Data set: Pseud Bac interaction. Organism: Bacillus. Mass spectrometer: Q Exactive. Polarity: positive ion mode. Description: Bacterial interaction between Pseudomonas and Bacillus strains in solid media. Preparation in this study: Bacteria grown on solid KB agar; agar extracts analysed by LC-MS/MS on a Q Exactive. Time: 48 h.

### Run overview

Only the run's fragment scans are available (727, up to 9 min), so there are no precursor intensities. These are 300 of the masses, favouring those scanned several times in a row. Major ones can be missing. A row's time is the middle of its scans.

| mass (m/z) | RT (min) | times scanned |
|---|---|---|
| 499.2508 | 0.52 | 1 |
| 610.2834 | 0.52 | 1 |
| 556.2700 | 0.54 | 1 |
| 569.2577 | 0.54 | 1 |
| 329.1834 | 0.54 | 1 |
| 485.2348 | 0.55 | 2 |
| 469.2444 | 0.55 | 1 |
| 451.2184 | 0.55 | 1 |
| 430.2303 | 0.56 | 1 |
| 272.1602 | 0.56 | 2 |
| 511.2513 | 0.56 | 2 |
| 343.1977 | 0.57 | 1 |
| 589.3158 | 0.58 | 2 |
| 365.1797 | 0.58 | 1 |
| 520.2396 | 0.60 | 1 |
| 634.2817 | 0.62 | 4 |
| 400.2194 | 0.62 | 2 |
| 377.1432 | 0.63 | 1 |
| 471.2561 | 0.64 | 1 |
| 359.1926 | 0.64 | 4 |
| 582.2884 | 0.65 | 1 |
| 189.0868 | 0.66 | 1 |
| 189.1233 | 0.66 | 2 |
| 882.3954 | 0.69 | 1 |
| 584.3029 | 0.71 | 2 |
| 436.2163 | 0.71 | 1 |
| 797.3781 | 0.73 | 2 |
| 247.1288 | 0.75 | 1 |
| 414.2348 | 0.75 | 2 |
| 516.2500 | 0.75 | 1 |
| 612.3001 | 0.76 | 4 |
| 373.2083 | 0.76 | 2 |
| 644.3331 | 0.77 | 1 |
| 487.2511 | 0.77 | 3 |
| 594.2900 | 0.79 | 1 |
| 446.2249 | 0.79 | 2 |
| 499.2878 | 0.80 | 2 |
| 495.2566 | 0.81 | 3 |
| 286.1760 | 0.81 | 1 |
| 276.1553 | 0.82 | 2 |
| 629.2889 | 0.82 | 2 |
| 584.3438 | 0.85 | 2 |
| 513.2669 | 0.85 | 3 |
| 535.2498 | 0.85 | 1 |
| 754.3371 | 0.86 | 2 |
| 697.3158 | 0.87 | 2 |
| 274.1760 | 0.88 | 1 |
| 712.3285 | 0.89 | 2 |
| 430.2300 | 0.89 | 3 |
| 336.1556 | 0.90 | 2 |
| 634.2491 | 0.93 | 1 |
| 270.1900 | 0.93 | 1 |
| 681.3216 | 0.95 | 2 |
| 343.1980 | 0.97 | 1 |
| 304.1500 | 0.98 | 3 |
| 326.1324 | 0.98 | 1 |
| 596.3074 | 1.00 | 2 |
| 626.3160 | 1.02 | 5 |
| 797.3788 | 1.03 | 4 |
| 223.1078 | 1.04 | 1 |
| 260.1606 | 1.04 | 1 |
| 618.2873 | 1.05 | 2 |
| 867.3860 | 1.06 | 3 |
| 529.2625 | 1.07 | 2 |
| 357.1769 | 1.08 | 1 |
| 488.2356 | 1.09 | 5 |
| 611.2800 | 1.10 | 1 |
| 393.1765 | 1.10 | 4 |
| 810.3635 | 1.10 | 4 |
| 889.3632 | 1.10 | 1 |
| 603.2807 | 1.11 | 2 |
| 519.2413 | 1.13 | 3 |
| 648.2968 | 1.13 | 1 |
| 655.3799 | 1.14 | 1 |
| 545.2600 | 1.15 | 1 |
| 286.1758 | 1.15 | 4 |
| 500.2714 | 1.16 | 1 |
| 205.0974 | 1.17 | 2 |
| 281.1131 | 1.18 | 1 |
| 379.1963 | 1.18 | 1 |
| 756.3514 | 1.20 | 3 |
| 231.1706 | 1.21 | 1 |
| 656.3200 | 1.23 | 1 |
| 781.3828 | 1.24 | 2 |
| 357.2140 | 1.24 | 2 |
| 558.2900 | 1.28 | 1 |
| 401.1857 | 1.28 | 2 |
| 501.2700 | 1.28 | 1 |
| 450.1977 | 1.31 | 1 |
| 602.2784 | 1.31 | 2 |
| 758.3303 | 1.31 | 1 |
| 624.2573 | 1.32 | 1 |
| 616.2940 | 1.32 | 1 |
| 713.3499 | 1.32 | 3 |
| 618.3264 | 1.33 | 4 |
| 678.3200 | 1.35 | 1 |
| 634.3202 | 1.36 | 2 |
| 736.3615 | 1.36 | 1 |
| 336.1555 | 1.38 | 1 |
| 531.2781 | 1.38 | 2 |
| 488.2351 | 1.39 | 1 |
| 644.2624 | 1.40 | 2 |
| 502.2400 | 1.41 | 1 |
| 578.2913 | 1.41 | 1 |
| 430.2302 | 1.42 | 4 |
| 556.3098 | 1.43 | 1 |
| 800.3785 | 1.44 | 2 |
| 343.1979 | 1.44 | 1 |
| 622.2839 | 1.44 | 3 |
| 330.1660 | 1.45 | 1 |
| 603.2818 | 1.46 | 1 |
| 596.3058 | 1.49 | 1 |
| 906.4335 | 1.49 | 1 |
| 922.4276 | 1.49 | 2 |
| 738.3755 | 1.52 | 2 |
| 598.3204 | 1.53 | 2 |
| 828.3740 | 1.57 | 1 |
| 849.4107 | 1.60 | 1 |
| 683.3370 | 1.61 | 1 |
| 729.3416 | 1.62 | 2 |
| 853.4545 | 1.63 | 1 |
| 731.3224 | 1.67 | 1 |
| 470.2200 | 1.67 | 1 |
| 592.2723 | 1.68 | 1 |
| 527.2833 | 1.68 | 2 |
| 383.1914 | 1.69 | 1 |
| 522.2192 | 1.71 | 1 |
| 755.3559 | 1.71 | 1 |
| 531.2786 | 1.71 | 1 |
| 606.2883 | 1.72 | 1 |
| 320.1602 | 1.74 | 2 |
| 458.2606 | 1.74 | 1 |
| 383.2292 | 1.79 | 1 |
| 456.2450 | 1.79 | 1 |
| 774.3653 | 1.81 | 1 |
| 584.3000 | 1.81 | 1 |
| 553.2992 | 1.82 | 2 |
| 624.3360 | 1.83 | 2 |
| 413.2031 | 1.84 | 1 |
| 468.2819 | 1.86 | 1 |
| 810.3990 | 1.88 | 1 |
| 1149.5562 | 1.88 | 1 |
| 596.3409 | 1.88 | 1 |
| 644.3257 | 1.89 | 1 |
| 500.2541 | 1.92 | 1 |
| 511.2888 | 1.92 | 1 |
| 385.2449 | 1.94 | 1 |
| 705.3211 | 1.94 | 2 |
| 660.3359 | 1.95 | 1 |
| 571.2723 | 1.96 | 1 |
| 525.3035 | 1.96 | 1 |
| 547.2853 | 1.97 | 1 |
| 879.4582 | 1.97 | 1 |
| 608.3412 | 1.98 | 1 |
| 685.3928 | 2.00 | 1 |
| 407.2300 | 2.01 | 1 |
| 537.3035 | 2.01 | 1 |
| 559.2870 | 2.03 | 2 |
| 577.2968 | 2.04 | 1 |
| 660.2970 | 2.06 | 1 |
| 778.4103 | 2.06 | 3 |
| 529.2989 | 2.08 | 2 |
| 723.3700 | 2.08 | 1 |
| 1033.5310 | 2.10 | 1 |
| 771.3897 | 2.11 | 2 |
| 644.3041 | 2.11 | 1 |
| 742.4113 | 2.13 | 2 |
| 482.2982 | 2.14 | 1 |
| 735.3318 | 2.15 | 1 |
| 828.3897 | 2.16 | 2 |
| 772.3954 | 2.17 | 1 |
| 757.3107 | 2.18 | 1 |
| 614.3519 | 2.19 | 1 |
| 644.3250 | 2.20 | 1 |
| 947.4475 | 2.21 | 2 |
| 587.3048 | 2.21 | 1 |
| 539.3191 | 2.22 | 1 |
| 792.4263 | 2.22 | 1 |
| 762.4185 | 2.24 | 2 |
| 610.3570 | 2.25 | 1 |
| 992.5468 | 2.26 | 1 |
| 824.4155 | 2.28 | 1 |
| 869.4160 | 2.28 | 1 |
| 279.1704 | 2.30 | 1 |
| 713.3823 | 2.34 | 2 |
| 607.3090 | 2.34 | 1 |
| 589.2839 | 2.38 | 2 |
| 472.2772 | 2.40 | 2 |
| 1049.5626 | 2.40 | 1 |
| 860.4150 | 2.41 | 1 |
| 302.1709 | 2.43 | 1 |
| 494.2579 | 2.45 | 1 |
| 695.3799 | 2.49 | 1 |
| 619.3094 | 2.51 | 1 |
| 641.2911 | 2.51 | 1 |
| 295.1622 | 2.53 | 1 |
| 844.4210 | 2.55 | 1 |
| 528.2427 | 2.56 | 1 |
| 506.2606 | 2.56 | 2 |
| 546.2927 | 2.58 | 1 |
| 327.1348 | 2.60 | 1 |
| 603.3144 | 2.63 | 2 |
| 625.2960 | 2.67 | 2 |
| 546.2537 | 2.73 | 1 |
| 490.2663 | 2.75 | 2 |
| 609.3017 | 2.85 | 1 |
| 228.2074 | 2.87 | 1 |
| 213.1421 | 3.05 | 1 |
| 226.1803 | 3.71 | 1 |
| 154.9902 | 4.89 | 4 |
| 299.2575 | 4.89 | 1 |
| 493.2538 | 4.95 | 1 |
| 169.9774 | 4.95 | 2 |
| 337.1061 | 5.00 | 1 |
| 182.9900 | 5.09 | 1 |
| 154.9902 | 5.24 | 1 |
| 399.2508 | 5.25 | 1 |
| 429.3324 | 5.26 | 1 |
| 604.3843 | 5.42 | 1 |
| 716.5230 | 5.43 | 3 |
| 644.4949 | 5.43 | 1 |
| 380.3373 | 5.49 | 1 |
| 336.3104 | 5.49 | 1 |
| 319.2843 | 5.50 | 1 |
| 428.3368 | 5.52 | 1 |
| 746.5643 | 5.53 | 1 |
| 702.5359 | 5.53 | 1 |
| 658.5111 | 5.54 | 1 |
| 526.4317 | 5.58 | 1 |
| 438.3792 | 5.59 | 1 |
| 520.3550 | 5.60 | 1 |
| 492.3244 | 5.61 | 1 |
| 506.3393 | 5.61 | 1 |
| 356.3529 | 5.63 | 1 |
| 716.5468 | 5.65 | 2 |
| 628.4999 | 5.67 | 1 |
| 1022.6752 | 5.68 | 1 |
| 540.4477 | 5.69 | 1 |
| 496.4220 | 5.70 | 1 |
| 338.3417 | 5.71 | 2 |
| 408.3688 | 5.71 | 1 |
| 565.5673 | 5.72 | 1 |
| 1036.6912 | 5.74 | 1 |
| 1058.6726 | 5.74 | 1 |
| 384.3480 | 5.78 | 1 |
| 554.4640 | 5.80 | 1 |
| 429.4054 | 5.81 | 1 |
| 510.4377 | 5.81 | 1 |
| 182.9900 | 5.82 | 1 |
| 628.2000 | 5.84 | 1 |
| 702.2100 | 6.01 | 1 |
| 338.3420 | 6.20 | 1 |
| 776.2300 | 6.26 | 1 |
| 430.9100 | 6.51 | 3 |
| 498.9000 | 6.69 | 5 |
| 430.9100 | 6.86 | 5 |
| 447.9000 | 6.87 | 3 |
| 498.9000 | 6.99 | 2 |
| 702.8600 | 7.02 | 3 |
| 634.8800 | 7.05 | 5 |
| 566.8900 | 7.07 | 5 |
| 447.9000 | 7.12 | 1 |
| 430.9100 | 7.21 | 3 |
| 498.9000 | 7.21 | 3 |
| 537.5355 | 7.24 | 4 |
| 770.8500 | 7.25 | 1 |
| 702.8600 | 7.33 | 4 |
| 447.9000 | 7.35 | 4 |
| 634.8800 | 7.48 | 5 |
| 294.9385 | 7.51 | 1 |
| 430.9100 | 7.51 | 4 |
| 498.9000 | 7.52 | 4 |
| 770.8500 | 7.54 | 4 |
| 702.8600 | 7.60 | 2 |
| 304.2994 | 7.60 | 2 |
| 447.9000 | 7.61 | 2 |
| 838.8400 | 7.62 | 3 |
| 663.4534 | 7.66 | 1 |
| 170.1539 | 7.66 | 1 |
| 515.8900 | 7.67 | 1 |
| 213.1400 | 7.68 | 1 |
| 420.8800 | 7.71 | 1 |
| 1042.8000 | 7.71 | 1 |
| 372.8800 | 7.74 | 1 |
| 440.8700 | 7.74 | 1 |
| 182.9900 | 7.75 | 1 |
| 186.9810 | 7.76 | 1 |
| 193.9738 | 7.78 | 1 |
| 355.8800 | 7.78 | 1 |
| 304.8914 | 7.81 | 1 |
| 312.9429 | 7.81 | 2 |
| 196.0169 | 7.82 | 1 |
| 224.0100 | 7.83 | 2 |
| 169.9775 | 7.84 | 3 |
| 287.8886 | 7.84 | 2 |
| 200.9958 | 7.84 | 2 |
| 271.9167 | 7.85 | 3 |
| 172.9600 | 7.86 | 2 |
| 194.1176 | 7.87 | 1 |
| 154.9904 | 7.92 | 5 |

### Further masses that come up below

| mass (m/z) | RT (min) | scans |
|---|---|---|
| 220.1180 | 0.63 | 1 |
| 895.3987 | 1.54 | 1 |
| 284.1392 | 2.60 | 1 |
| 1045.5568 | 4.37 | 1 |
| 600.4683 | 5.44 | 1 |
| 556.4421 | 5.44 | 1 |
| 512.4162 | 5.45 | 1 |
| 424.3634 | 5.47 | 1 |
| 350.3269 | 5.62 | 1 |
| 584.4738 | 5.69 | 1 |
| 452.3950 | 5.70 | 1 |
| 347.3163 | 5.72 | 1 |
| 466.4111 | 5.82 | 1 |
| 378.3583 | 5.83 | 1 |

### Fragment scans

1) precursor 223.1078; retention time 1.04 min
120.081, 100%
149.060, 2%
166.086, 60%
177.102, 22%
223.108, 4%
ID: Glycyl-L-phenylalanine, C11H14N2O3, [M+H]+, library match (level 2). SMILES NCC(=O)NC(Cc1ccccc1)C(=O)O. Compound class: Carboxylic acids and derivatives.
Assigned peaks:
223.108 precursor
177.102 C10H13N2O+
166.086 C9H12NO2+ (piece *NC(Cc1ccccc1)C(=O)O)
149.060 C9H9O2+ (piece *C(Cc1ccccc1)C(=O)O)
120.081 C8H10N+ phenylalanine immonium

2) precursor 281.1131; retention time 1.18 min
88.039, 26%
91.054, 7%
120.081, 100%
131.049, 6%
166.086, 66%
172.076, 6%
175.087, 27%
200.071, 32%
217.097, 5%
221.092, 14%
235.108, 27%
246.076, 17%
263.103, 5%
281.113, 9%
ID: [M+H]+ of Asp-Phe (C13H16N2O5); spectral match. NC(CC(=O)O)C(=O)NC(Cc1ccccc1)C(=O)O. Class: Organic acids and derivatives / Carboxylic acids and derivatives.
Assigned peaks:
281.113 precursor
263.103 C13H15N2O4+
246.076 C13H12NO4+
235.108 C12H15N2O3+
221.092 C11H13N2O3+ (piece *C(N)C(=O)NC(Cc1ccccc1)C(=O)O)
217.097 C12H13N2O2+
200.071 C12H10NO2+
175.087 C10H11N2O+
172.076 C11H10NO+
166.086 C9H12NO2+ (piece *NC(Cc1ccccc1)C(=O)O)
131.049 C9H7O+
120.081 C8H10N+ phenylalanine immonium
91.054 C7H7+ benzyl/tropylium
88.039 C3H6NO2+

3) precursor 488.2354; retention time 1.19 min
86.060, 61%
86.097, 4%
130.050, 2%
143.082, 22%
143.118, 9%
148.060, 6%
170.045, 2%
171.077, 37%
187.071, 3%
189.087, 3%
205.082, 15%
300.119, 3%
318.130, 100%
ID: Tentatively CC(C)CC(NC(=O)CN)C(=O)N1CC(O)CC1C(=O)NCC(=O)NC(CCC(=O)O)C(=O)O or a related isomer (C20H33N5O9, [M+H]+). Class: Carboxylic acids and derivatives.
Assigned peaks:
318.130 C12H20N3O7+
205.082 C7H13N2O5+
171.077 C7H11N2O3+
148.060 C5H10NO4+
143.118 C7H15N2O+
143.082 C6H11N2O2+
86.097 C5H12N+
86.060 C4H8NO+
Possible structures for C20H33N5O9 [M+H]+ (probability):
CC(C)CC(NC(=O)CN)C(=O)N1CC(O)CC1C(=O)NCC(=O)NC(CCC(=O)O)C(=O)O: 0.41
CCC(C)C(NC(=O)CN)C(=O)N1CC(O)CC1C(=O)NCC(=O)NC(CCC(=O)O)C(=O)O (in silico): 0.04
other: 0.55

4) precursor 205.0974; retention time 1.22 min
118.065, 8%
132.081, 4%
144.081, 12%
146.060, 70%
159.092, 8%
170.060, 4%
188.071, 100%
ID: [M+H]+ of Tryptophan (C11H12N2O2); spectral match. NC(Cc1c[nH]c2ccccc12)C(=O)O The isomer O=C(O)CNCc1c[nH]c2ccccc12 fits about as well.
Assigned peaks:
188.071 C11H10NO2+
170.060 C11H8NO+
159.092 C10H11N2+
146.060 C9H8NO+
144.081 C10H10N+
132.081 C9H10N+
118.065 C8H8N+

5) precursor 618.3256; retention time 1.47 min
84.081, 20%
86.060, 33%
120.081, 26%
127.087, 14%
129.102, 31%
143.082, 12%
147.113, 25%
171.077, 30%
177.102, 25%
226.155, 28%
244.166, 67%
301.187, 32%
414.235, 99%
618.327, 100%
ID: [M+H]+ of C29H43N7O8; probably NCCCCC(NC(=O)C1CCCN1C(=O)CNC(=O)C1CC(O)CN1C(=O)C(Cc1ccccc1)NC(=O)CN)C(=O)O or a near isomer. Class: Carboxylic acids and derivatives.
Assigned peaks:
618.327 precursor
414.235 C18H32N5O6+
301.187 C13H25N4O4+
244.166 C11H22N3O3+
226.155 C11H20N3O2+
177.102 C10H13N2O+
171.077 C7H11N2O3+
147.113 C6H15N2O2+
143.082 C6H11N2O2+
129.102 C6H13N2O+
120.081 C8H10N+
86.060 C4H8NO+
84.081 C5H10N+

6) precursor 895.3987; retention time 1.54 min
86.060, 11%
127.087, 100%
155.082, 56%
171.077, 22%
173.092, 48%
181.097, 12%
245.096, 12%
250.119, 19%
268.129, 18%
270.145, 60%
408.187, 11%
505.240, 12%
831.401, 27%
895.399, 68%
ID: Tentatively CSCCC(NC(=O)C1CCCN1C(=O)CNC(=O)C1CC(O)CN1C(=O)C1CCCN1C(=O)CNC(=O)C1CC(O)CN1C(=O)C1CCCN1C(=O)CN)C(=O)NCC(=O)O or a related isomer (C38H58N10O13S, [M+H]+).
Assigned peaks:
895.399 precursor
173.092 C7H13N2O3+
171.077 C7H11N2O3+
86.060 C4H8NO+

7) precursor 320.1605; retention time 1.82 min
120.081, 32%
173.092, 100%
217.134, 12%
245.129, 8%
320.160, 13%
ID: [M+H]+ of C16H21N3O4; probably Phe-Pro-Gly, NC(Cc1ccccc1)C(=O)N1CCCC1C(=O)NCC(=O)O or a near isomer.
Assigned peaks:
320.160 precursor
245.129 C14H17N2O2+
217.134 C13H17N2O+
173.092 C7H13N2O3+
120.081 C8H10N+

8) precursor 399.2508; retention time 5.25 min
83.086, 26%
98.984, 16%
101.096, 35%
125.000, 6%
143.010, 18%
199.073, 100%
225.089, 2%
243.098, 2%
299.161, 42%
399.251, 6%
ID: Neutral formula C18H39O7P ([M+H]+); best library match Tri(butoxyethyl)phosphate, SMILES O(CCOCCCC)P(=O)(OCCOCCCC)OCCOCCCC. Compound class: Organic acids and derivatives / Organic phosphoric acids and derivatives.
Assigned peaks:
399.251 precursor
299.161 C12H28O6P+ (piece *OP(=O)(OCCOCCCC)OCCOCCCC)
243.098 C8H20O6P+
225.089 C8H18O5P+
199.073 C6H16O5P+
143.010 C2H8O5P+
125.000 C2H6O4P+
101.096 C6H13O+ (piece *CCOCCCC)
98.984 H4O4P+
83.086 C6H11+

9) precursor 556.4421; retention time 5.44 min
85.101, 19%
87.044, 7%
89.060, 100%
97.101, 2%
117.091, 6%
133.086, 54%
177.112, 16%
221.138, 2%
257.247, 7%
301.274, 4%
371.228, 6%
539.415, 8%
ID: Tentatively Octaethylene glycol monododecyl ether, CCCCCCCCCCCCOCCOCCOCCOCCOCCOCCOCCOCCO or a related isomer (C28H58O9, [M+NH4]+). Class: Organooxygen compounds.
Assigned peaks:
539.415 C28H59O9+
371.228 C16H35O9+
257.247 C16H33O2+
177.112 C8H17O4+
133.086 C6H13O3+
117.091 C6H13O2+
89.060 C4H9O2+
87.044 C4H7O2+
85.101 C6H13+

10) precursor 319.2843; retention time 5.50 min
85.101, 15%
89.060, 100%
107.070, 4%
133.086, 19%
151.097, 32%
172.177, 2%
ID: Level 2: Triethylene Glycol Monododecyl Ether | C18H38O4 | [M+H]+ | CCCCCCCCCCCCOCCOCCOCCO Chain, branch and double-bond positions are not determined.
Assigned peaks:
151.097 C6H15O4+
107.070 C4H11O3+
85.101 C6H13+

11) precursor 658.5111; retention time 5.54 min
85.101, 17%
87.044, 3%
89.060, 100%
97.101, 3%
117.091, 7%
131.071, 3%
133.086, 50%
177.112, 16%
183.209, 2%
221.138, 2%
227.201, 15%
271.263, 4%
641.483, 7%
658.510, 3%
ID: Tentatively C13-Alcohol-10-ethoxylate, CCCCCCCCCCCCCOCCOCCOCCOCCOCCOCCOCCOCCOCCOCCO or a related isomer (C33H68O11, [M+NH4]+). Class: Organooxygen compounds.
Assigned peaks:
658.510 precursor
641.483 C33H69O11+
227.201 C14H27O2+
177.112 C8H17O4+
133.086 C6H13O3+
117.091 C6H13O2+
89.060 C4H9O2+
85.101 C6H13+
Possible structures for C33H68O11 [M+NH4]+ (probability):
C13-Alcohol-10-ethoxylate, CCCCCCCCCCCCCOCCOCCOCCOCCOCCOCCOCCOCCOCCOCCO: 0.41
CC(C)CCCCCCCCCCOCCOCCOCCOCCOCCOCCOCCOCCOCCOCCO: 0.05
other: 0.54

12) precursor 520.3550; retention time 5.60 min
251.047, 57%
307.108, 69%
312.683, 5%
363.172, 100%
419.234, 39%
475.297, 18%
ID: [M+NH4]+ of C30H47O4P; best candidate, uncertain: bis(2,4-ditert-butylphenyl) ethyl phosphate, CCOP(=O)(Oc1ccc(C(C)(C)C)cc1C(C)(C)C)Oc1ccc(C(C)(C)C)cc1C(C)(C)C.
Assigned peaks:
475.297 C28H44O4P+
419.234 C24H36O4P+
363.172 C20H28O4P+
251.047 C12H12O4P+
Possible structures for C30H47O4P [M+NH4]+ (probability):
bis(2,4-ditert-butylphenyl) ethyl phosphate, CCOP(=O)(Oc1ccc(C(C)(C)C)cc1C(C)(C)C)Oc1ccc(C(C)(C)C)cc1C(C)(C)C: 0.65
other: 0.35

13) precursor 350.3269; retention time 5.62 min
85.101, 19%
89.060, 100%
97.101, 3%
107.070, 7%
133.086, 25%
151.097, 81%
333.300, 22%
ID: Tentatively 2-[2-(2-tridecoxyethoxy)ethoxy]ethanol, CCCCCCCCCCCCCOCCOCCOCCO or a related isomer (C19H40O4, [M+NH4]+). Class: Organooxygen compounds.
Assigned peaks:
333.300 C19H41O4+
151.097 C6H15O4+
107.070 C4H11O3+
85.101 C6H13+

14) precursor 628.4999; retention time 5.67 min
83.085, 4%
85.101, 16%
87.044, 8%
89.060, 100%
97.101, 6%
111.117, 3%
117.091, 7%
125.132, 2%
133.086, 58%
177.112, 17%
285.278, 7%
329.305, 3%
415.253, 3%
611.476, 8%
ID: Tentatively CCCCCCCCCCCCCCOCCOCCOCCOCCOCCOCCOCCOCCOCCO or a related isomer (C32H66O10, [M+NH4]+). Class: Organooxygen compounds.
Assigned peaks:
285.278 C18H37O2+
177.112 C8H17O4+
133.086 C6H13O3+
117.091 C6H13O2+
97.101 C7H13+
89.060 C4H9O2+
87.044 C4H7O2+
85.101 C6H13+
83.085 C6H11+

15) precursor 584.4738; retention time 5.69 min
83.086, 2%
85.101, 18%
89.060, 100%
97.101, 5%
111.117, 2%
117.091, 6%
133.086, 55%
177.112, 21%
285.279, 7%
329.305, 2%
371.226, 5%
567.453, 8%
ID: Tentatively CCCCCCCCCCCCCCOCCOCCOCCOCCOCCOCCOCCOCCO or a related isomer (C30H62O9, [M+NH4]+). Class: Organooxygen compounds.
Assigned peaks:
285.279 C18H37O2+
177.112 C8H17O4+
133.086 C6H13O3+
117.091 C6H13O2+
97.101 C7H13+
89.060 C4H9O2+
85.101 C6H13+

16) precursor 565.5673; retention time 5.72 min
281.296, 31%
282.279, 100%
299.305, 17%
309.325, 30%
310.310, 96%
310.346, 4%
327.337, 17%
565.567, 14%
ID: [M+H]+ of C36H72N2O2; probably N-[2-(hexadecanoylamino)ethyl]octadecanamide, CCCCCCCCCCCCCCCCCC(=O)NCCNC(=O)CCCCCCCCCCCCCCC or a near isomer. Class: Fatty Acyls.
Assigned peaks:
565.567 precursor
327.337 C20H43N2O+
310.310 C20H40NO+
299.305 C18H39N2O+
282.279 C18H36NO+
281.296 C18H37N2+

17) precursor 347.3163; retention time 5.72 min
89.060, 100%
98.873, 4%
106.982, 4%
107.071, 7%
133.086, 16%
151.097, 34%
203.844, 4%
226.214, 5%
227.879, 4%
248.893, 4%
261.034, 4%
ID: [M+H]+ of C20H42O4; probably 2-[2-(2-tetradecoxyethoxy)ethoxy]ethanol, CCCCCCCCCCCCCCOCCOCCOCCO or a near isomer. Class: Organooxygen compounds.
Assigned peaks:
151.097 C6H15O4+
107.071 C4H11O3+

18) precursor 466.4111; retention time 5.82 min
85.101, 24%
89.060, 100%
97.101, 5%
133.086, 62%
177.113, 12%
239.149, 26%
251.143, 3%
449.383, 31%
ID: Tentatively CCCCCCCCCCCCCCCOCCOCCOCCOCCOCCO or a related isomer (C25H52O6, [M+NH4]+). Class: Organooxygen compounds.
Assigned peaks:
449.383 C25H53O6+
239.149 C10H23O6+
97.101 C7H13+
85.101 C6H13+

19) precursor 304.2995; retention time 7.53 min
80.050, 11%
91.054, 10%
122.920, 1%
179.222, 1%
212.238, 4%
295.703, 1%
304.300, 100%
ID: Tentatively Benzododecinium, CCCCCCCCCCCC[N+](C)(C)Cc1ccccc1 or a related isomer (C21H38N, [M]+).
Assigned peaks:
304.300 precursor
212.238 C14H30N+
91.054 C7H7+
80.050 C5H6N+

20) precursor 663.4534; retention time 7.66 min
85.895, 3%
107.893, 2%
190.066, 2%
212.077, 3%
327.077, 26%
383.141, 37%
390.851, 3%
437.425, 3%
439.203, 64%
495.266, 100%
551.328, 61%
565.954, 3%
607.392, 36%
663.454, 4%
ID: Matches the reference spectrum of Tris(2,4-di-tert-butylphenyl)phosphate. Formula C42H63O4P, ion [M+H]+, structure CC(C)(C)c1ccc(OP(=O)(Oc2ccc(C(C)(C)C)cc2C(C)(C)C)Oc2ccc(C(C)(C)C)cc2C(C)(C)C)c(C(C)(C)C)c1. Class: Organic acids and derivatives > Organic phosphoric acids and derivatives.
Assigned peaks:
663.454 precursor
607.392 C38H56O4P+
551.328 C34H48O4P+
495.266 C30H40O4P+
439.203 C26H32O4P+
383.141 C22H24O4P+

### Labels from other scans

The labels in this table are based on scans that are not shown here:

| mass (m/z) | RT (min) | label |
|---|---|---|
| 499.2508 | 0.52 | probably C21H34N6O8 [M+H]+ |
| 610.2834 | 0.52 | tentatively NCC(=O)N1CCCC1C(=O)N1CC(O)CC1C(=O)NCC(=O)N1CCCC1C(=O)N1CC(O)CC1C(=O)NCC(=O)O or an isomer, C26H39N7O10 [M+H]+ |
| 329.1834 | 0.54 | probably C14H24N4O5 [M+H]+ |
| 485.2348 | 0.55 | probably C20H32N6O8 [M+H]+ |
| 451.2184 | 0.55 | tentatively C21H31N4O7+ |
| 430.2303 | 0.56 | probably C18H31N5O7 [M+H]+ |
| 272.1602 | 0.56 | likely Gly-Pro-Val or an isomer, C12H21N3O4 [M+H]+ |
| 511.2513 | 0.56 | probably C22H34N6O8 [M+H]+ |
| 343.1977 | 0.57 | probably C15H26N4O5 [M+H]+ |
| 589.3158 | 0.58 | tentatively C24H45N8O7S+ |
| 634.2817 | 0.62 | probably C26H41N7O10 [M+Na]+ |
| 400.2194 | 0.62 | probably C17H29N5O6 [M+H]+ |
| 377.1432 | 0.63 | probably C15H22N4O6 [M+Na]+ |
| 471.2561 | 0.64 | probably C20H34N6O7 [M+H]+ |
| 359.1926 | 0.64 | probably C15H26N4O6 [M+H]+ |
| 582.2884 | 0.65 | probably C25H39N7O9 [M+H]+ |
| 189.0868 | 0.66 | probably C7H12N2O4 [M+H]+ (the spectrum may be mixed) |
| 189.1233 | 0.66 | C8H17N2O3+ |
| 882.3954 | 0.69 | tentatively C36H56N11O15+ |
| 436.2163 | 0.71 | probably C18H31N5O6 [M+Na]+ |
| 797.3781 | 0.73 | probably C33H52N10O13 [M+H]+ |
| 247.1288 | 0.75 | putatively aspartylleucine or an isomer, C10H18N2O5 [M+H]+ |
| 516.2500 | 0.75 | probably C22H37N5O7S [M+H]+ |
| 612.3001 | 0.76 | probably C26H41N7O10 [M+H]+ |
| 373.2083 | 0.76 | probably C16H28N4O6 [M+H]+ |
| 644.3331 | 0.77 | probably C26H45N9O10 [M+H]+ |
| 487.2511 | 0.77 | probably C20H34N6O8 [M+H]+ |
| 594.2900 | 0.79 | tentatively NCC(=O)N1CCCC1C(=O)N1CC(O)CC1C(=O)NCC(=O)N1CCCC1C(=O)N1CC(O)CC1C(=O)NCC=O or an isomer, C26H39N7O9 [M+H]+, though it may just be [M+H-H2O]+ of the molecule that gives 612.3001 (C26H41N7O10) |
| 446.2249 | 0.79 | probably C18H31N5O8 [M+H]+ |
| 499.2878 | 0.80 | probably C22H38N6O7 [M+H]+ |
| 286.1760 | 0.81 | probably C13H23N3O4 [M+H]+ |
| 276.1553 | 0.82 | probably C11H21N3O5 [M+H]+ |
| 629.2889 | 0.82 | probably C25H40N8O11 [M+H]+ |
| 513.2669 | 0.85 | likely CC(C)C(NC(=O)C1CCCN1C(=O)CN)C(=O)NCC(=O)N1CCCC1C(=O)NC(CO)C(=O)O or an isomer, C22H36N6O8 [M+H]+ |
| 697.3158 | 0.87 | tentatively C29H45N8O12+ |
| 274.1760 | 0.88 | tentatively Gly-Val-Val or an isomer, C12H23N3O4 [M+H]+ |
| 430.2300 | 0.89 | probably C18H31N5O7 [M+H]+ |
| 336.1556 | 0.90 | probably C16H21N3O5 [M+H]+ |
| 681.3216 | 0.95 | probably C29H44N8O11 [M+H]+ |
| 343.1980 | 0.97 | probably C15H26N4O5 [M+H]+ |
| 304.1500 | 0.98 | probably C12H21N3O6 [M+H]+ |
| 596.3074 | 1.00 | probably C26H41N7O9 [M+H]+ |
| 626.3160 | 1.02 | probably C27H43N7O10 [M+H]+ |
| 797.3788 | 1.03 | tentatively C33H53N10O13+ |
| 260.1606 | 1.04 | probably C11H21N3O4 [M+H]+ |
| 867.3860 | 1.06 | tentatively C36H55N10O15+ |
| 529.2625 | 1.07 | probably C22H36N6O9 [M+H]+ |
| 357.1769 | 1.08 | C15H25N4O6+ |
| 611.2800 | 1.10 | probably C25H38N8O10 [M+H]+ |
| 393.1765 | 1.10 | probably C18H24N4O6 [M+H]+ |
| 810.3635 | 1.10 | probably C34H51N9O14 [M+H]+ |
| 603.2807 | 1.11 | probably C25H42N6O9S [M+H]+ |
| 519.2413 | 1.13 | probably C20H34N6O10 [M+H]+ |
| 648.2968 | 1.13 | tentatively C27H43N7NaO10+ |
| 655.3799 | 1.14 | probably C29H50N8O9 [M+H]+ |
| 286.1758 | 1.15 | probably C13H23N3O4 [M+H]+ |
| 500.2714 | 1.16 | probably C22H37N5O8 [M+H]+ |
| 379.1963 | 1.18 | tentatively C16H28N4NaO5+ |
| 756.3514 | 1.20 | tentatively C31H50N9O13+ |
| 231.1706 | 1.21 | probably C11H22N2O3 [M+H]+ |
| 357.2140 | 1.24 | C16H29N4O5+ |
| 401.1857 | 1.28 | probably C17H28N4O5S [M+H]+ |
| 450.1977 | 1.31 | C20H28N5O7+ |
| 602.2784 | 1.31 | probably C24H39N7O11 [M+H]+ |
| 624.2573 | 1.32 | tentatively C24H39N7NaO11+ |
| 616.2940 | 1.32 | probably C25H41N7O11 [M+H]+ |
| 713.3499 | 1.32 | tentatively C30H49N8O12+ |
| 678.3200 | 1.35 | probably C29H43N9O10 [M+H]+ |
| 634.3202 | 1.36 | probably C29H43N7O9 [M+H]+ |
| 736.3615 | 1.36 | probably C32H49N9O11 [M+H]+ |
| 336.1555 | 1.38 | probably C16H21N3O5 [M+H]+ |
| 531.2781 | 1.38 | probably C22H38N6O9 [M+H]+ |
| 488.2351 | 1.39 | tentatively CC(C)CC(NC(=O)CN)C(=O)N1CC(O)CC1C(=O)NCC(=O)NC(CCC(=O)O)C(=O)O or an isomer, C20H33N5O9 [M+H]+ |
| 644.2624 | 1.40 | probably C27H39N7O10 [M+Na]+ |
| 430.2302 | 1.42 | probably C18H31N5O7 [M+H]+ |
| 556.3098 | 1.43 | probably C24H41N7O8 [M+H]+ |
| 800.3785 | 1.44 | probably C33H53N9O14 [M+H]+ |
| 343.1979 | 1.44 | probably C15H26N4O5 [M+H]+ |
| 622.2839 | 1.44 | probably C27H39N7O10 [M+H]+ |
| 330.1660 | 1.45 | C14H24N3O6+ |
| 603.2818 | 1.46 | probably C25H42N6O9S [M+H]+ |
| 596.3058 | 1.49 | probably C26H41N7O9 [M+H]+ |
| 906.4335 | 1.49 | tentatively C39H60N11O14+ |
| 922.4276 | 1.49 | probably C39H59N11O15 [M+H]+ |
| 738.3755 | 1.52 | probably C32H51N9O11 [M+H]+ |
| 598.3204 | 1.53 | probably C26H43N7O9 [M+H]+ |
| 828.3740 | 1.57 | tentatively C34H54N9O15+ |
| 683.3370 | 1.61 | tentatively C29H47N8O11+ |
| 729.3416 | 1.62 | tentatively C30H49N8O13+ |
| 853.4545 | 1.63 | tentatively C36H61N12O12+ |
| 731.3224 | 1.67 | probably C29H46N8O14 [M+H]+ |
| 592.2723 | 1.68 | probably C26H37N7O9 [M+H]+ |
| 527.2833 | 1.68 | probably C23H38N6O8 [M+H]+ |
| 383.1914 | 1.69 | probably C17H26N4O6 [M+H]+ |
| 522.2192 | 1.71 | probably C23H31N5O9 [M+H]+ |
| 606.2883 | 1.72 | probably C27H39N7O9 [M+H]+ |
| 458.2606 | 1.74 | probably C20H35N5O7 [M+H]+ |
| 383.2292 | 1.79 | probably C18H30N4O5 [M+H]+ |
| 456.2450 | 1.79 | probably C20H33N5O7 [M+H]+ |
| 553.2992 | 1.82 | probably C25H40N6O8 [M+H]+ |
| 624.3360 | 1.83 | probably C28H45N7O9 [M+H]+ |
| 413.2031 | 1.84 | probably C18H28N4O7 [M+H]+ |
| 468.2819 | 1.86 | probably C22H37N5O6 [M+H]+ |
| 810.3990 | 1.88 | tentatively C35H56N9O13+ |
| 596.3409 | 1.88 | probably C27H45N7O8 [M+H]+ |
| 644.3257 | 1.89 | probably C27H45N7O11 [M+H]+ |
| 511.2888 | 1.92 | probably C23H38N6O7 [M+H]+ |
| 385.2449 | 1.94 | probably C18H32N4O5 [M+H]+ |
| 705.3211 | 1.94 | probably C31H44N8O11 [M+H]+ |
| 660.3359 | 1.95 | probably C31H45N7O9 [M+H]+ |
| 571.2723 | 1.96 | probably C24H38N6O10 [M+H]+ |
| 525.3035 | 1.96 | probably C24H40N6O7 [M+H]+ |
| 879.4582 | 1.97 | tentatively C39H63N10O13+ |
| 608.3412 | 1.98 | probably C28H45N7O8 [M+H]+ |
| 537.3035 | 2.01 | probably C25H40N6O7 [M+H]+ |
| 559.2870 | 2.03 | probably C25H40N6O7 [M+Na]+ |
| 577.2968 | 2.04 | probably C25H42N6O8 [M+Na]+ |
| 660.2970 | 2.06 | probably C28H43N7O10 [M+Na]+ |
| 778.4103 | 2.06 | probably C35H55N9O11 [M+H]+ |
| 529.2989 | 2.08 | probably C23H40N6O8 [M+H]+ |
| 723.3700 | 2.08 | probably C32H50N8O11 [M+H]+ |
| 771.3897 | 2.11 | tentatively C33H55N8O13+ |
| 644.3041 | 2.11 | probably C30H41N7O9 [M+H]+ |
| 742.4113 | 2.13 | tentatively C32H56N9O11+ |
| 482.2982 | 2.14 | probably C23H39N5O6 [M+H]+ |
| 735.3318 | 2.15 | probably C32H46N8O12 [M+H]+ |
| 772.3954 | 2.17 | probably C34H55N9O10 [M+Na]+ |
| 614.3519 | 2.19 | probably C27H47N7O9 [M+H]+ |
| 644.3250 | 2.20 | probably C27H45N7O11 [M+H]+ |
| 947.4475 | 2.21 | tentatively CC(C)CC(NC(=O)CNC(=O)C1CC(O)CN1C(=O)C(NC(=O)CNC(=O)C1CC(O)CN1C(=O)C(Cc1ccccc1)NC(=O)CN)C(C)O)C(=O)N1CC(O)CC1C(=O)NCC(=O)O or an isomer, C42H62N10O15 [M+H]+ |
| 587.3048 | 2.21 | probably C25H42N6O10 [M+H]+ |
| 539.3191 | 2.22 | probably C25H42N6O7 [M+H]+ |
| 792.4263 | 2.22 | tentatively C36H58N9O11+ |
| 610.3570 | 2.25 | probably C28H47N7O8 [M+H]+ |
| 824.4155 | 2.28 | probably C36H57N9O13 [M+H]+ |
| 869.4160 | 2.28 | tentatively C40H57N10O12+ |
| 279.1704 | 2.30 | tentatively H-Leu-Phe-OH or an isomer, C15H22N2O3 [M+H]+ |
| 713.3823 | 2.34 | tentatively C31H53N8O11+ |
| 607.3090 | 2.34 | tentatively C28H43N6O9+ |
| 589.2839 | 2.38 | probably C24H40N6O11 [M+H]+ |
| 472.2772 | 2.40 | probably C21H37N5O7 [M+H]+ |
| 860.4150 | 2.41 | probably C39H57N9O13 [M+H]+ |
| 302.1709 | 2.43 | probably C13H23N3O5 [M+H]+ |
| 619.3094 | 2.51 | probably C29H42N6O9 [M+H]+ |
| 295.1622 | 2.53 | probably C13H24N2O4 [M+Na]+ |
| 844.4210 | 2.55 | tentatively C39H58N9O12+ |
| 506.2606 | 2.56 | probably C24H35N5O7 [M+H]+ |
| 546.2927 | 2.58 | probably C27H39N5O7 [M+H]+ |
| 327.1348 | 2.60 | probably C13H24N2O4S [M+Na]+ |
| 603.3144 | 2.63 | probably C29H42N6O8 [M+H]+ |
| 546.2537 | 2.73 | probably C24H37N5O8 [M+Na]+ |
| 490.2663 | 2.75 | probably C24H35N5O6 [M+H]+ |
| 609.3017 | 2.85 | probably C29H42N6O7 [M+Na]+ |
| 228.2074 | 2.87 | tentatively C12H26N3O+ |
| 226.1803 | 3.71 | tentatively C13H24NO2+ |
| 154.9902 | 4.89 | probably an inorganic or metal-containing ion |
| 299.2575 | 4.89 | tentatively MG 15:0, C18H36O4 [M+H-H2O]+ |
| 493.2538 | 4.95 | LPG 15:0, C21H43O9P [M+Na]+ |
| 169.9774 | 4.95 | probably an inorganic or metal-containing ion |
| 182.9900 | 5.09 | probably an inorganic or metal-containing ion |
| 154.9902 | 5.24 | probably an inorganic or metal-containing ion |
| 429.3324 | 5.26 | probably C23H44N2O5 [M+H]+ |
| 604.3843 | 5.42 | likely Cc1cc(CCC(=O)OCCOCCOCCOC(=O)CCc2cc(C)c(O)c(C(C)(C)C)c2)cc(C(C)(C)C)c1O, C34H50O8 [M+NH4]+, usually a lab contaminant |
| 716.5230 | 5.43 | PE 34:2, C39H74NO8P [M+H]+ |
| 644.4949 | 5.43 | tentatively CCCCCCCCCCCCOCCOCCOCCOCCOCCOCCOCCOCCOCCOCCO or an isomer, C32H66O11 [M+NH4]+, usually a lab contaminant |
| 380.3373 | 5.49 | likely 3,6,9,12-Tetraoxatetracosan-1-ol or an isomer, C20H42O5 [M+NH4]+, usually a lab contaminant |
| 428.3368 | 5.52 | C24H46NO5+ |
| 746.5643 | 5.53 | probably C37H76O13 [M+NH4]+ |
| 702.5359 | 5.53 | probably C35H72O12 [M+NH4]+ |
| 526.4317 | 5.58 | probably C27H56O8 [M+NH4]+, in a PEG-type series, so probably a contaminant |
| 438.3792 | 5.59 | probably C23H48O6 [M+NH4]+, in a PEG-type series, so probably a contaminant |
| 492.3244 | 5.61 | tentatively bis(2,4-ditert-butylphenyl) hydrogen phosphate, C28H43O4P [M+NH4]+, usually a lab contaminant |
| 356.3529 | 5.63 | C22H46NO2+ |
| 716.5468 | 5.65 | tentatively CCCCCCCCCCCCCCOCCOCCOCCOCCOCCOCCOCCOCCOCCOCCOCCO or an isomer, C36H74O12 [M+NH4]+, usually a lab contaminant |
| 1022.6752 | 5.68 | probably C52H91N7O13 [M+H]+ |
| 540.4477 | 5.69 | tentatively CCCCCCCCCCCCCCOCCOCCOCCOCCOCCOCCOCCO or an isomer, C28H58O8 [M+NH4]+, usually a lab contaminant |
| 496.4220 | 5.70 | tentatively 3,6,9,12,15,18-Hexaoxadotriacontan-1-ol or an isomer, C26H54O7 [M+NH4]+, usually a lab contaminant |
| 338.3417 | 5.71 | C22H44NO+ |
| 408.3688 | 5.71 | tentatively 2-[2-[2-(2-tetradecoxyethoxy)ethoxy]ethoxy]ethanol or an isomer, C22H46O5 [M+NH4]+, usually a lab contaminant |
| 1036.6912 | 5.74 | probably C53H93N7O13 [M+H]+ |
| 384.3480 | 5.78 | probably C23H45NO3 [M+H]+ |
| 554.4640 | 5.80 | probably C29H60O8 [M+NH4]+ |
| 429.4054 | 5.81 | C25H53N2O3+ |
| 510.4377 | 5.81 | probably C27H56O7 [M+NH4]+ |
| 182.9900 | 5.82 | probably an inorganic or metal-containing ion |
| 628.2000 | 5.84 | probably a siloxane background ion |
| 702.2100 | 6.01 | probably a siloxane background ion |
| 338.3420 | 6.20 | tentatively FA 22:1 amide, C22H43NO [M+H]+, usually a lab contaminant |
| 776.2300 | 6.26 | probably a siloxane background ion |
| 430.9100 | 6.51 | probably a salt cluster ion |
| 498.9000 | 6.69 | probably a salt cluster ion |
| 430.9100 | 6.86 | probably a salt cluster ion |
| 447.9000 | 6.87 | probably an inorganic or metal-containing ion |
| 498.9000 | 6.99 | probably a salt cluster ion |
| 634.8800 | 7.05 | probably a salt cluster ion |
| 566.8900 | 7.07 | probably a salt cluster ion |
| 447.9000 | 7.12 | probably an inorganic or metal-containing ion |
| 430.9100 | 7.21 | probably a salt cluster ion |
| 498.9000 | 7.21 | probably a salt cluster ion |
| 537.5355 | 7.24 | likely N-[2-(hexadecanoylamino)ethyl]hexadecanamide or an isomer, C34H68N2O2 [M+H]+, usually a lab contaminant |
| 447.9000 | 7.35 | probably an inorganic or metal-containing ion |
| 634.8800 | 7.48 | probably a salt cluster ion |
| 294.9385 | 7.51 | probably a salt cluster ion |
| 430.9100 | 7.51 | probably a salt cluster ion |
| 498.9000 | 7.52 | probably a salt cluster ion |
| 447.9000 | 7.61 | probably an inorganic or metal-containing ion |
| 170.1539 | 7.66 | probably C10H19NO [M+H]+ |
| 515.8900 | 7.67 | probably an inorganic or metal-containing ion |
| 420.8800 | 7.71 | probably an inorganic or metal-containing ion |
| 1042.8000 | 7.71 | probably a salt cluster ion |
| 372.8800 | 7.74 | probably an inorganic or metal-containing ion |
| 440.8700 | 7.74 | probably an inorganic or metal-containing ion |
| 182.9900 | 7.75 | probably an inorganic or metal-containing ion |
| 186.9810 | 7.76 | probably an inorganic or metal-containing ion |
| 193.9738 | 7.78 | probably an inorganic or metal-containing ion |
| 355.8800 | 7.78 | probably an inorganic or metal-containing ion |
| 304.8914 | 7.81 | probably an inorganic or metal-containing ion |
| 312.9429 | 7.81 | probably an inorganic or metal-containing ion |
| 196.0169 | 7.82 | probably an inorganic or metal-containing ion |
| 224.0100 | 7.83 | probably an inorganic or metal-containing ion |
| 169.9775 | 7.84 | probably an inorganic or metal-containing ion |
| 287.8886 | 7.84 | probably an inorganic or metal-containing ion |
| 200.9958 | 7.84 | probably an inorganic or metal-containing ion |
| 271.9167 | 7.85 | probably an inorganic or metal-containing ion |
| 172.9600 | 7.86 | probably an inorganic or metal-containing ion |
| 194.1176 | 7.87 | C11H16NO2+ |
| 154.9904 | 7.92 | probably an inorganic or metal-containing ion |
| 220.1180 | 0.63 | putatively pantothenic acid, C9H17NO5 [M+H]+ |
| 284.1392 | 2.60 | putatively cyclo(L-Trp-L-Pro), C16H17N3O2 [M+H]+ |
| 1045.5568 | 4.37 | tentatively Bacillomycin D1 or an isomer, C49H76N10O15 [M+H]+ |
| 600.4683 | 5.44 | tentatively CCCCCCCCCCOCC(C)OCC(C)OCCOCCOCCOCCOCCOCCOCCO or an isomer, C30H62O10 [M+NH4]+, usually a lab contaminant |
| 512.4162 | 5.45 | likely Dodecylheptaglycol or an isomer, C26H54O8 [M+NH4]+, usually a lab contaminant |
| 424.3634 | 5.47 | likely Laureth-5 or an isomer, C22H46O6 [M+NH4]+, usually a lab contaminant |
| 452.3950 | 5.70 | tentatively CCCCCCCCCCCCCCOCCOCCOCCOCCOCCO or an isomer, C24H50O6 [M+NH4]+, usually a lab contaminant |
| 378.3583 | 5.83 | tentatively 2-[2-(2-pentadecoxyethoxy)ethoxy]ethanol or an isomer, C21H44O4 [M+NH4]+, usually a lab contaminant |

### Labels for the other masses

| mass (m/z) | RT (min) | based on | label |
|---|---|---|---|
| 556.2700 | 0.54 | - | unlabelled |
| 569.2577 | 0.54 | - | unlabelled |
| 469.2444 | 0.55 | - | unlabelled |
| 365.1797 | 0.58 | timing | probably [M+Na]+ of the molecule that gives 343.1977 (C15H26N4O5) |
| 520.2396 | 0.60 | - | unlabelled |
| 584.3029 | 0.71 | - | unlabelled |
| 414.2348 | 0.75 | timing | probably [M+H]+ of the molecule that gives 436.2163 (C18H31N5O6) |
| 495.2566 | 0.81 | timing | probably [M+H-H2O]+ of the molecule that gives 513.2669 (C22H36N6O8) |
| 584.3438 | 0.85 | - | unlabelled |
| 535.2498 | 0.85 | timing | probably [M+Na]+ of the molecule that gives 513.2669 (C22H36N6O8) |
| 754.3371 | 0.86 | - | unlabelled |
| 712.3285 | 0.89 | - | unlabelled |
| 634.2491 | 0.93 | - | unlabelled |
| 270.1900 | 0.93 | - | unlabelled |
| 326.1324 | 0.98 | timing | probably [M+Na]+ of the molecule that gives 304.1500 (C12H21N3O6) |
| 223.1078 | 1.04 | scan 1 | putatively Glycyl-L-phenylalanine, C11H14N2O3 [M+H]+ |
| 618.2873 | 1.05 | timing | probably [M+Na]+ of the molecule that gives 596.3074 (C26H41N7O9) |
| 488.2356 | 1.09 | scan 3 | tentatively CC(C)CC(NC(=O)CN)C(=O)N1CC(O)CC1C(=O)NCC(=O)NC(CCC(=O)O)C(=O)O or an isomer, C20H33N5O9 [M+H]+ |
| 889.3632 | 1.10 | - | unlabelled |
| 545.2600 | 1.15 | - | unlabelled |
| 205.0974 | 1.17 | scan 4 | putatively Tryptophan or an isomer, C11H12N2O2 [M+H]+ |
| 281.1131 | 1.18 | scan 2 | putatively Asp-Phe, C13H16N2O5 [M+H]+ |
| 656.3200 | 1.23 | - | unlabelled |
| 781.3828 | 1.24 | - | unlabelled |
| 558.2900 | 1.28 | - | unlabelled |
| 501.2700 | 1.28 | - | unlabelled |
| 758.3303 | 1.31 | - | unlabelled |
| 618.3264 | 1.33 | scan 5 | likely NCCCCC(NC(=O)C1CCCN1C(=O)CNC(=O)C1CC(O)CN1C(=O)C(Cc1ccccc1)NC(=O)CN)C(=O)O or an isomer, C29H43N7O8 [M+H]+ |
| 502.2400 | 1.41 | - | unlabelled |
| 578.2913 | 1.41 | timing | probably [M+Na]+ of the molecule that gives 556.3098 (C24H41N7O8) |
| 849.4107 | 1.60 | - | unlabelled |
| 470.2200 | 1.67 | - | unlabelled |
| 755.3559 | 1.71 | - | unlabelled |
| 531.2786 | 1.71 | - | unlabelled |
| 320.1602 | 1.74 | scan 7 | likely Phe-Pro-Gly or an isomer, C16H21N3O4 [M+H]+ |
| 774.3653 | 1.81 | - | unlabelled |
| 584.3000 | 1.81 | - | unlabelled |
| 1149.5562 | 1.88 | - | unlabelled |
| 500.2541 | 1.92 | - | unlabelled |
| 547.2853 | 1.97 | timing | probably [M+Na]+ of the molecule that gives 525.3035 (C24H40N6O7) |
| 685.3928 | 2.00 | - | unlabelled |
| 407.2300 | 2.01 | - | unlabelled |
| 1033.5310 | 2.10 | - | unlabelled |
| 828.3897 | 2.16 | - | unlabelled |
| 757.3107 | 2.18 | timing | probably [M+Na]+ of the molecule that gives 735.3318 (C32H46N8O12) |
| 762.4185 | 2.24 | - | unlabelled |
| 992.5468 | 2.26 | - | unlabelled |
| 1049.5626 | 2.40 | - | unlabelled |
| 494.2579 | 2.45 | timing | probably [M+Na]+ of the molecule that gives 472.2772 (C21H37N5O7) |
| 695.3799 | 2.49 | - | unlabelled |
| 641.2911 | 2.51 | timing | probably [M+Na]+ of the molecule that gives 619.3094 (C29H42N6O9) |
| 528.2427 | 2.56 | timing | probably [M+Na]+ of the molecule that gives 506.2606 (C24H35N5O7) |
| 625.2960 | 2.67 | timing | probably [M+Na]+ of the molecule that gives 603.3144 (C29H42N6O8) |
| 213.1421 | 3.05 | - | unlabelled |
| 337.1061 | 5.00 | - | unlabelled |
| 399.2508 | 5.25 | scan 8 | putatively Tri(butoxyethyl)phosphate, C18H39O7P [M+H]+, usually a lab contaminant |
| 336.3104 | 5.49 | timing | probably [M+NH4]+ of the molecule that gives 319.2843 (putatively Triethylene Glycol Monododecyl Ether or an isomer), usually a lab contaminant |
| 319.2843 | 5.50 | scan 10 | putatively Triethylene Glycol Monododecyl Ether or an isomer, C18H38O4 [M+H]+, usually a lab contaminant |
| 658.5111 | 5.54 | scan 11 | tentatively C13-Alcohol-10-ethoxylate or an isomer, C33H68O11 [M+NH4]+, usually a lab contaminant |
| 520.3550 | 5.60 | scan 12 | tentatively bis(2,4-ditert-butylphenyl) ethyl phosphate, C30H47O4P [M+NH4]+, usually a lab contaminant |
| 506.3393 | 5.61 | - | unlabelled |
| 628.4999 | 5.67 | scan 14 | tentatively CCCCCCCCCCCCCCOCCOCCOCCOCCOCCOCCOCCOCCOCCO or an isomer, C32H66O10 [M+NH4]+, usually a lab contaminant |
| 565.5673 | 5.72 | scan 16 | likely N-[2-(hexadecanoylamino)ethyl]octadecanamide or an isomer, C36H72N2O2 [M+H]+, usually a lab contaminant |
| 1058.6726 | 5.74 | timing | probably [M+Na]+ of the molecule that gives 1036.6912 (C53H93N7O13) |
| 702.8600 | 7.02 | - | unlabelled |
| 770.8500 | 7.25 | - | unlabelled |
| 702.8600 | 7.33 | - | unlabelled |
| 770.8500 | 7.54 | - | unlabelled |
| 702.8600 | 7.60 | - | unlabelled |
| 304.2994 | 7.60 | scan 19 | tentatively Benzododecinium or an isomer, C21H38N [M]+, usually a lab contaminant |
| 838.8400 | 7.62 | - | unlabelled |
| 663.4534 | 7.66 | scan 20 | putatively Tris(2,4-di-tert-butylphenyl)phosphate, C42H63O4P [M+H]+, usually a lab contaminant |
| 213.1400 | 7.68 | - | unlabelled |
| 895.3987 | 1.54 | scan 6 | tentatively CSCCC(NC(=O)C1CCCN1C(=O)CNC(=O)C1CC(O)CN1C(=O)C1CCCN1C(=O)CNC(=O)C1CC(O)CN1C(=O)C1CCCN1C(=O)CN)C(=O)NCC(=O)O or an isomer, C38H58N10O13S [M+H]+ |
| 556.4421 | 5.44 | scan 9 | tentatively Octaethylene glycol monododecyl ether or an isomer, C28H58O9 [M+NH4]+, usually a lab contaminant |
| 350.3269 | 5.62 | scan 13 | tentatively 2-[2-(2-tridecoxyethoxy)ethoxy]ethanol or an isomer, C19H40O4 [M+NH4]+, usually a lab contaminant |
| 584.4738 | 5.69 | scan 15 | tentatively CCCCCCCCCCCCCCOCCOCCOCCOCCOCCOCCOCCOCCO or an isomer, C30H62O9 [M+NH4]+, usually a lab contaminant |
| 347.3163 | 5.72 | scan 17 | likely 2-[2-(2-tetradecoxyethoxy)ethoxy]ethanol or an isomer, C20H42O4 [M+H]+, usually a lab contaminant |
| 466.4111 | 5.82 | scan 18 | tentatively CCCCCCCCCCCCCCCOCCOCCOCCOCCOCCO or an isomer, C25H52O6 [M+NH4]+, usually a lab contaminant |

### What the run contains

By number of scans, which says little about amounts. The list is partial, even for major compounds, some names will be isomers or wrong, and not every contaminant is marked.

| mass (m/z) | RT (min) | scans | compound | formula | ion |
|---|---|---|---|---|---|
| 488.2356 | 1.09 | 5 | tentatively CC(C)CC(NC(=O)CN)C(=O)N1CC(O)CC1C(=O)NCC(=O)NC(CCC(=O)O)C(=O)O or an isomer | C20H33N5O9 | [M+H]+ |
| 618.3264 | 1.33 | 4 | likely NCCCCC(NC(=O)C1CCCN1C(=O)CNC(=O)C1CC(O)CN1C(=O)C(Cc1ccccc1)NC(=O)CN)C(=O)O or an isomer | C29H43N7O8 | [M+H]+ |
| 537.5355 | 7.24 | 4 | likely N-[2-(hexadecanoylamino)ethyl]hexadecanamide or an isomer, usually a lab contaminant | C34H68N2O2 | [M+H]+ |
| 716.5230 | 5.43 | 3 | PE 34:2 | C39H74NO8P | [M+H]+ |
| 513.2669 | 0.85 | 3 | likely CC(C)C(NC(=O)C1CCCN1C(=O)CN)C(=O)NCC(=O)N1CCCC1C(=O)NC(CO)C(=O)O or an isomer | C22H36N6O8 | [M+H]+ |
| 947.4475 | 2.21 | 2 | tentatively CC(C)CC(NC(=O)CNC(=O)C1CC(O)CN1C(=O)C(NC(=O)CNC(=O)C1CC(O)CN1C(=O)C(Cc1ccccc1)NC(=O)CN)C(C)O)C(=O)N1CC(O)CC1C(=O)NCC(=O)O or an isomer | C42H62N10O15 | [M+H]+ |
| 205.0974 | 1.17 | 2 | putatively Tryptophan or an isomer | C11H12N2O2 | [M+H]+ |
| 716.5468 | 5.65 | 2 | tentatively CCCCCCCCCCCCCCOCCOCCOCCOCCOCCOCCOCCOCCOCCOCCOCCO or an isomer, usually a lab contaminant | C36H74O12 | [M+NH4]+ |
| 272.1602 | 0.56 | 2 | likely Gly-Pro-Val or an isomer | C12H21N3O4 | [M+H]+ |
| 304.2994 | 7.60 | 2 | tentatively Benzododecinium or an isomer, usually a lab contaminant | C21H38N | [M]+ |
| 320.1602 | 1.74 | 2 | likely Phe-Pro-Gly or an isomer | C16H21N3O4 | [M+H]+ |
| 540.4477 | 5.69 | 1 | tentatively CCCCCCCCCCCCCCOCCOCCOCCOCCOCCOCCOCCO or an isomer, usually a lab contaminant | C28H58O8 | [M+NH4]+ |
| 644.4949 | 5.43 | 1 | tentatively CCCCCCCCCCCCOCCOCCOCCOCCOCCOCCOCCOCCOCCOCCO or an isomer, usually a lab contaminant | C32H66O11 | [M+NH4]+ |
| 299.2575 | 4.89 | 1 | tentatively MG 15:0 | C18H36O4 | [M+H-H2O]+ |
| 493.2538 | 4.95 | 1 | LPG 15:0 | C21H43O9P | [M+Na]+ |
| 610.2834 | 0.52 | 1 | tentatively NCC(=O)N1CCCC1C(=O)N1CC(O)CC1C(=O)NCC(=O)N1CCCC1C(=O)N1CC(O)CC1C(=O)NCC(=O)O or an isomer | C26H39N7O10 | [M+H]+ |
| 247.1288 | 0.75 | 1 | putatively aspartylleucine or an isomer | C10H18N2O5 | [M+H]+ |
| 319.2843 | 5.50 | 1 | putatively Triethylene Glycol Monododecyl Ether or an isomer, usually a lab contaminant | C18H38O4 | [M+H]+ |
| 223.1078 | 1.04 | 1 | putatively Glycyl-L-phenylalanine | C11H14N2O3 | [M+H]+ |
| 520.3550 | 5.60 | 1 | tentatively bis(2,4-ditert-butylphenyl) ethyl phosphate, usually a lab contaminant | C30H47O4P | [M+NH4]+ |
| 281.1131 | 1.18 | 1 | putatively Asp-Phe | C13H16N2O5 | [M+H]+ |
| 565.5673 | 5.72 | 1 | likely N-[2-(hexadecanoylamino)ethyl]octadecanamide or an isomer, usually a lab contaminant | C36H72N2O2 | [M+H]+ |
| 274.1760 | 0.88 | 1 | tentatively Gly-Val-Val or an isomer | C12H23N3O4 | [M+H]+ |
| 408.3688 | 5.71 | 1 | tentatively 2-[2-[2-(2-tetradecoxyethoxy)ethoxy]ethoxy]ethanol or an isomer, usually a lab contaminant | C22H46O5 | [M+NH4]+ |
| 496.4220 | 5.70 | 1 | tentatively 3,6,9,12,15,18-Hexaoxadotriacontan-1-ol or an isomer, usually a lab contaminant | C26H54O7 | [M+NH4]+ |
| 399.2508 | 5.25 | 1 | putatively Tri(butoxyethyl)phosphate, usually a lab contaminant | C18H39O7P | [M+H]+ |
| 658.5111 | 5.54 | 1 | tentatively C13-Alcohol-10-ethoxylate or an isomer, usually a lab contaminant | C33H68O11 | [M+NH4]+ |
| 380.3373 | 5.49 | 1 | likely 3,6,9,12-Tetraoxatetracosan-1-ol or an isomer, usually a lab contaminant | C20H42O5 | [M+NH4]+ |
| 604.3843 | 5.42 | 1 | likely Cc1cc(CCC(=O)OCCOCCOCCOC(=O)CCc2cc(C)c(O)c(C(C)(C)C)c2)cc(C(C)(C)C)c1O, usually a lab contaminant | C34H50O8 | [M+NH4]+ |
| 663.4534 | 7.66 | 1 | putatively Tris(2,4-di-tert-butylphenyl)phosphate, usually a lab contaminant | C42H63O4P | [M+H]+ |
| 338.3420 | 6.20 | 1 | tentatively FA 22:1 amide, usually a lab contaminant | C22H43NO | [M+H]+ |
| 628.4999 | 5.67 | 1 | tentatively CCCCCCCCCCCCCCOCCOCCOCCOCCOCCOCCOCCOCCOCCO or an isomer, usually a lab contaminant | C32H66O10 | [M+NH4]+ |
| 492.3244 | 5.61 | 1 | tentatively bis(2,4-ditert-butylphenyl) hydrogen phosphate, usually a lab contaminant | C28H43O4P | [M+NH4]+ |
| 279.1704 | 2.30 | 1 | tentatively H-Leu-Phe-OH or an isomer | C15H22N2O3 | [M+H]+ |
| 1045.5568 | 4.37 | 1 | tentatively Bacillomycin D1 or an isomer | C49H76N10O15 | [M+H]+ |
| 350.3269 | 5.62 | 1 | tentatively 2-[2-(2-tridecoxyethoxy)ethoxy]ethanol or an isomer, usually a lab contaminant | C19H40O4 | [M+NH4]+ |
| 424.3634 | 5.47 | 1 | likely Laureth-5 or an isomer, usually a lab contaminant | C22H46O6 | [M+NH4]+ |
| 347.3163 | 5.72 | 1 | likely 2-[2-(2-tetradecoxyethoxy)ethoxy]ethanol or an isomer, usually a lab contaminant | C20H42O4 | [M+H]+ |
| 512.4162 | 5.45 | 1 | likely Dodecylheptaglycol or an isomer, usually a lab contaminant | C26H54O8 | [M+NH4]+ |
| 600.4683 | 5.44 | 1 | tentatively CCCCCCCCCCOCC(C)OCC(C)OCCOCCOCCOCCOCCOCCOCCO or an isomer, usually a lab contaminant | C30H62O10 | [M+NH4]+ |
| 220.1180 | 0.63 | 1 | putatively pantothenic acid | C9H17NO5 | [M+H]+ |
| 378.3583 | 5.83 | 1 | tentatively 2-[2-(2-pentadecoxyethoxy)ethoxy]ethanol or an isomer, usually a lab contaminant | C21H44O4 | [M+NH4]+ |
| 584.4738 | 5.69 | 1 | tentatively CCCCCCCCCCCCCCOCCOCCOCCOCCOCCOCCOCCOCCO or an isomer, usually a lab contaminant | C30H62O9 | [M+NH4]+ |
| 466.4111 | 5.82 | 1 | tentatively CCCCCCCCCCCCCCCOCCOCCOCCOCCOCCO or an isomer, usually a lab contaminant | C25H52O6 | [M+NH4]+ |
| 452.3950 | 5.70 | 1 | tentatively CCCCCCCCCCCCCCOCCOCCOCCOCCOCCO or an isomer, usually a lab contaminant | C24H50O6 | [M+NH4]+ |
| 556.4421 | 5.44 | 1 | tentatively Octaethylene glycol monododecyl ether or an isomer, usually a lab contaminant | C28H58O9 | [M+NH4]+ |
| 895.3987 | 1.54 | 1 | tentatively CSCCC(NC(=O)C1CCCN1C(=O)CNC(=O)C1CC(O)CN1C(=O)C1CCCN1C(=O)CNC(=O)C1CC(O)CN1C(=O)C1CCCN1C(=O)CN)C(=O)NCC(=O)O or an isomer | C38H58N10O13S | [M+H]+ |
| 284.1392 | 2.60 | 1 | putatively cyclo(L-Trp-L-Pro) | C16H17N3O2 | [M+H]+ |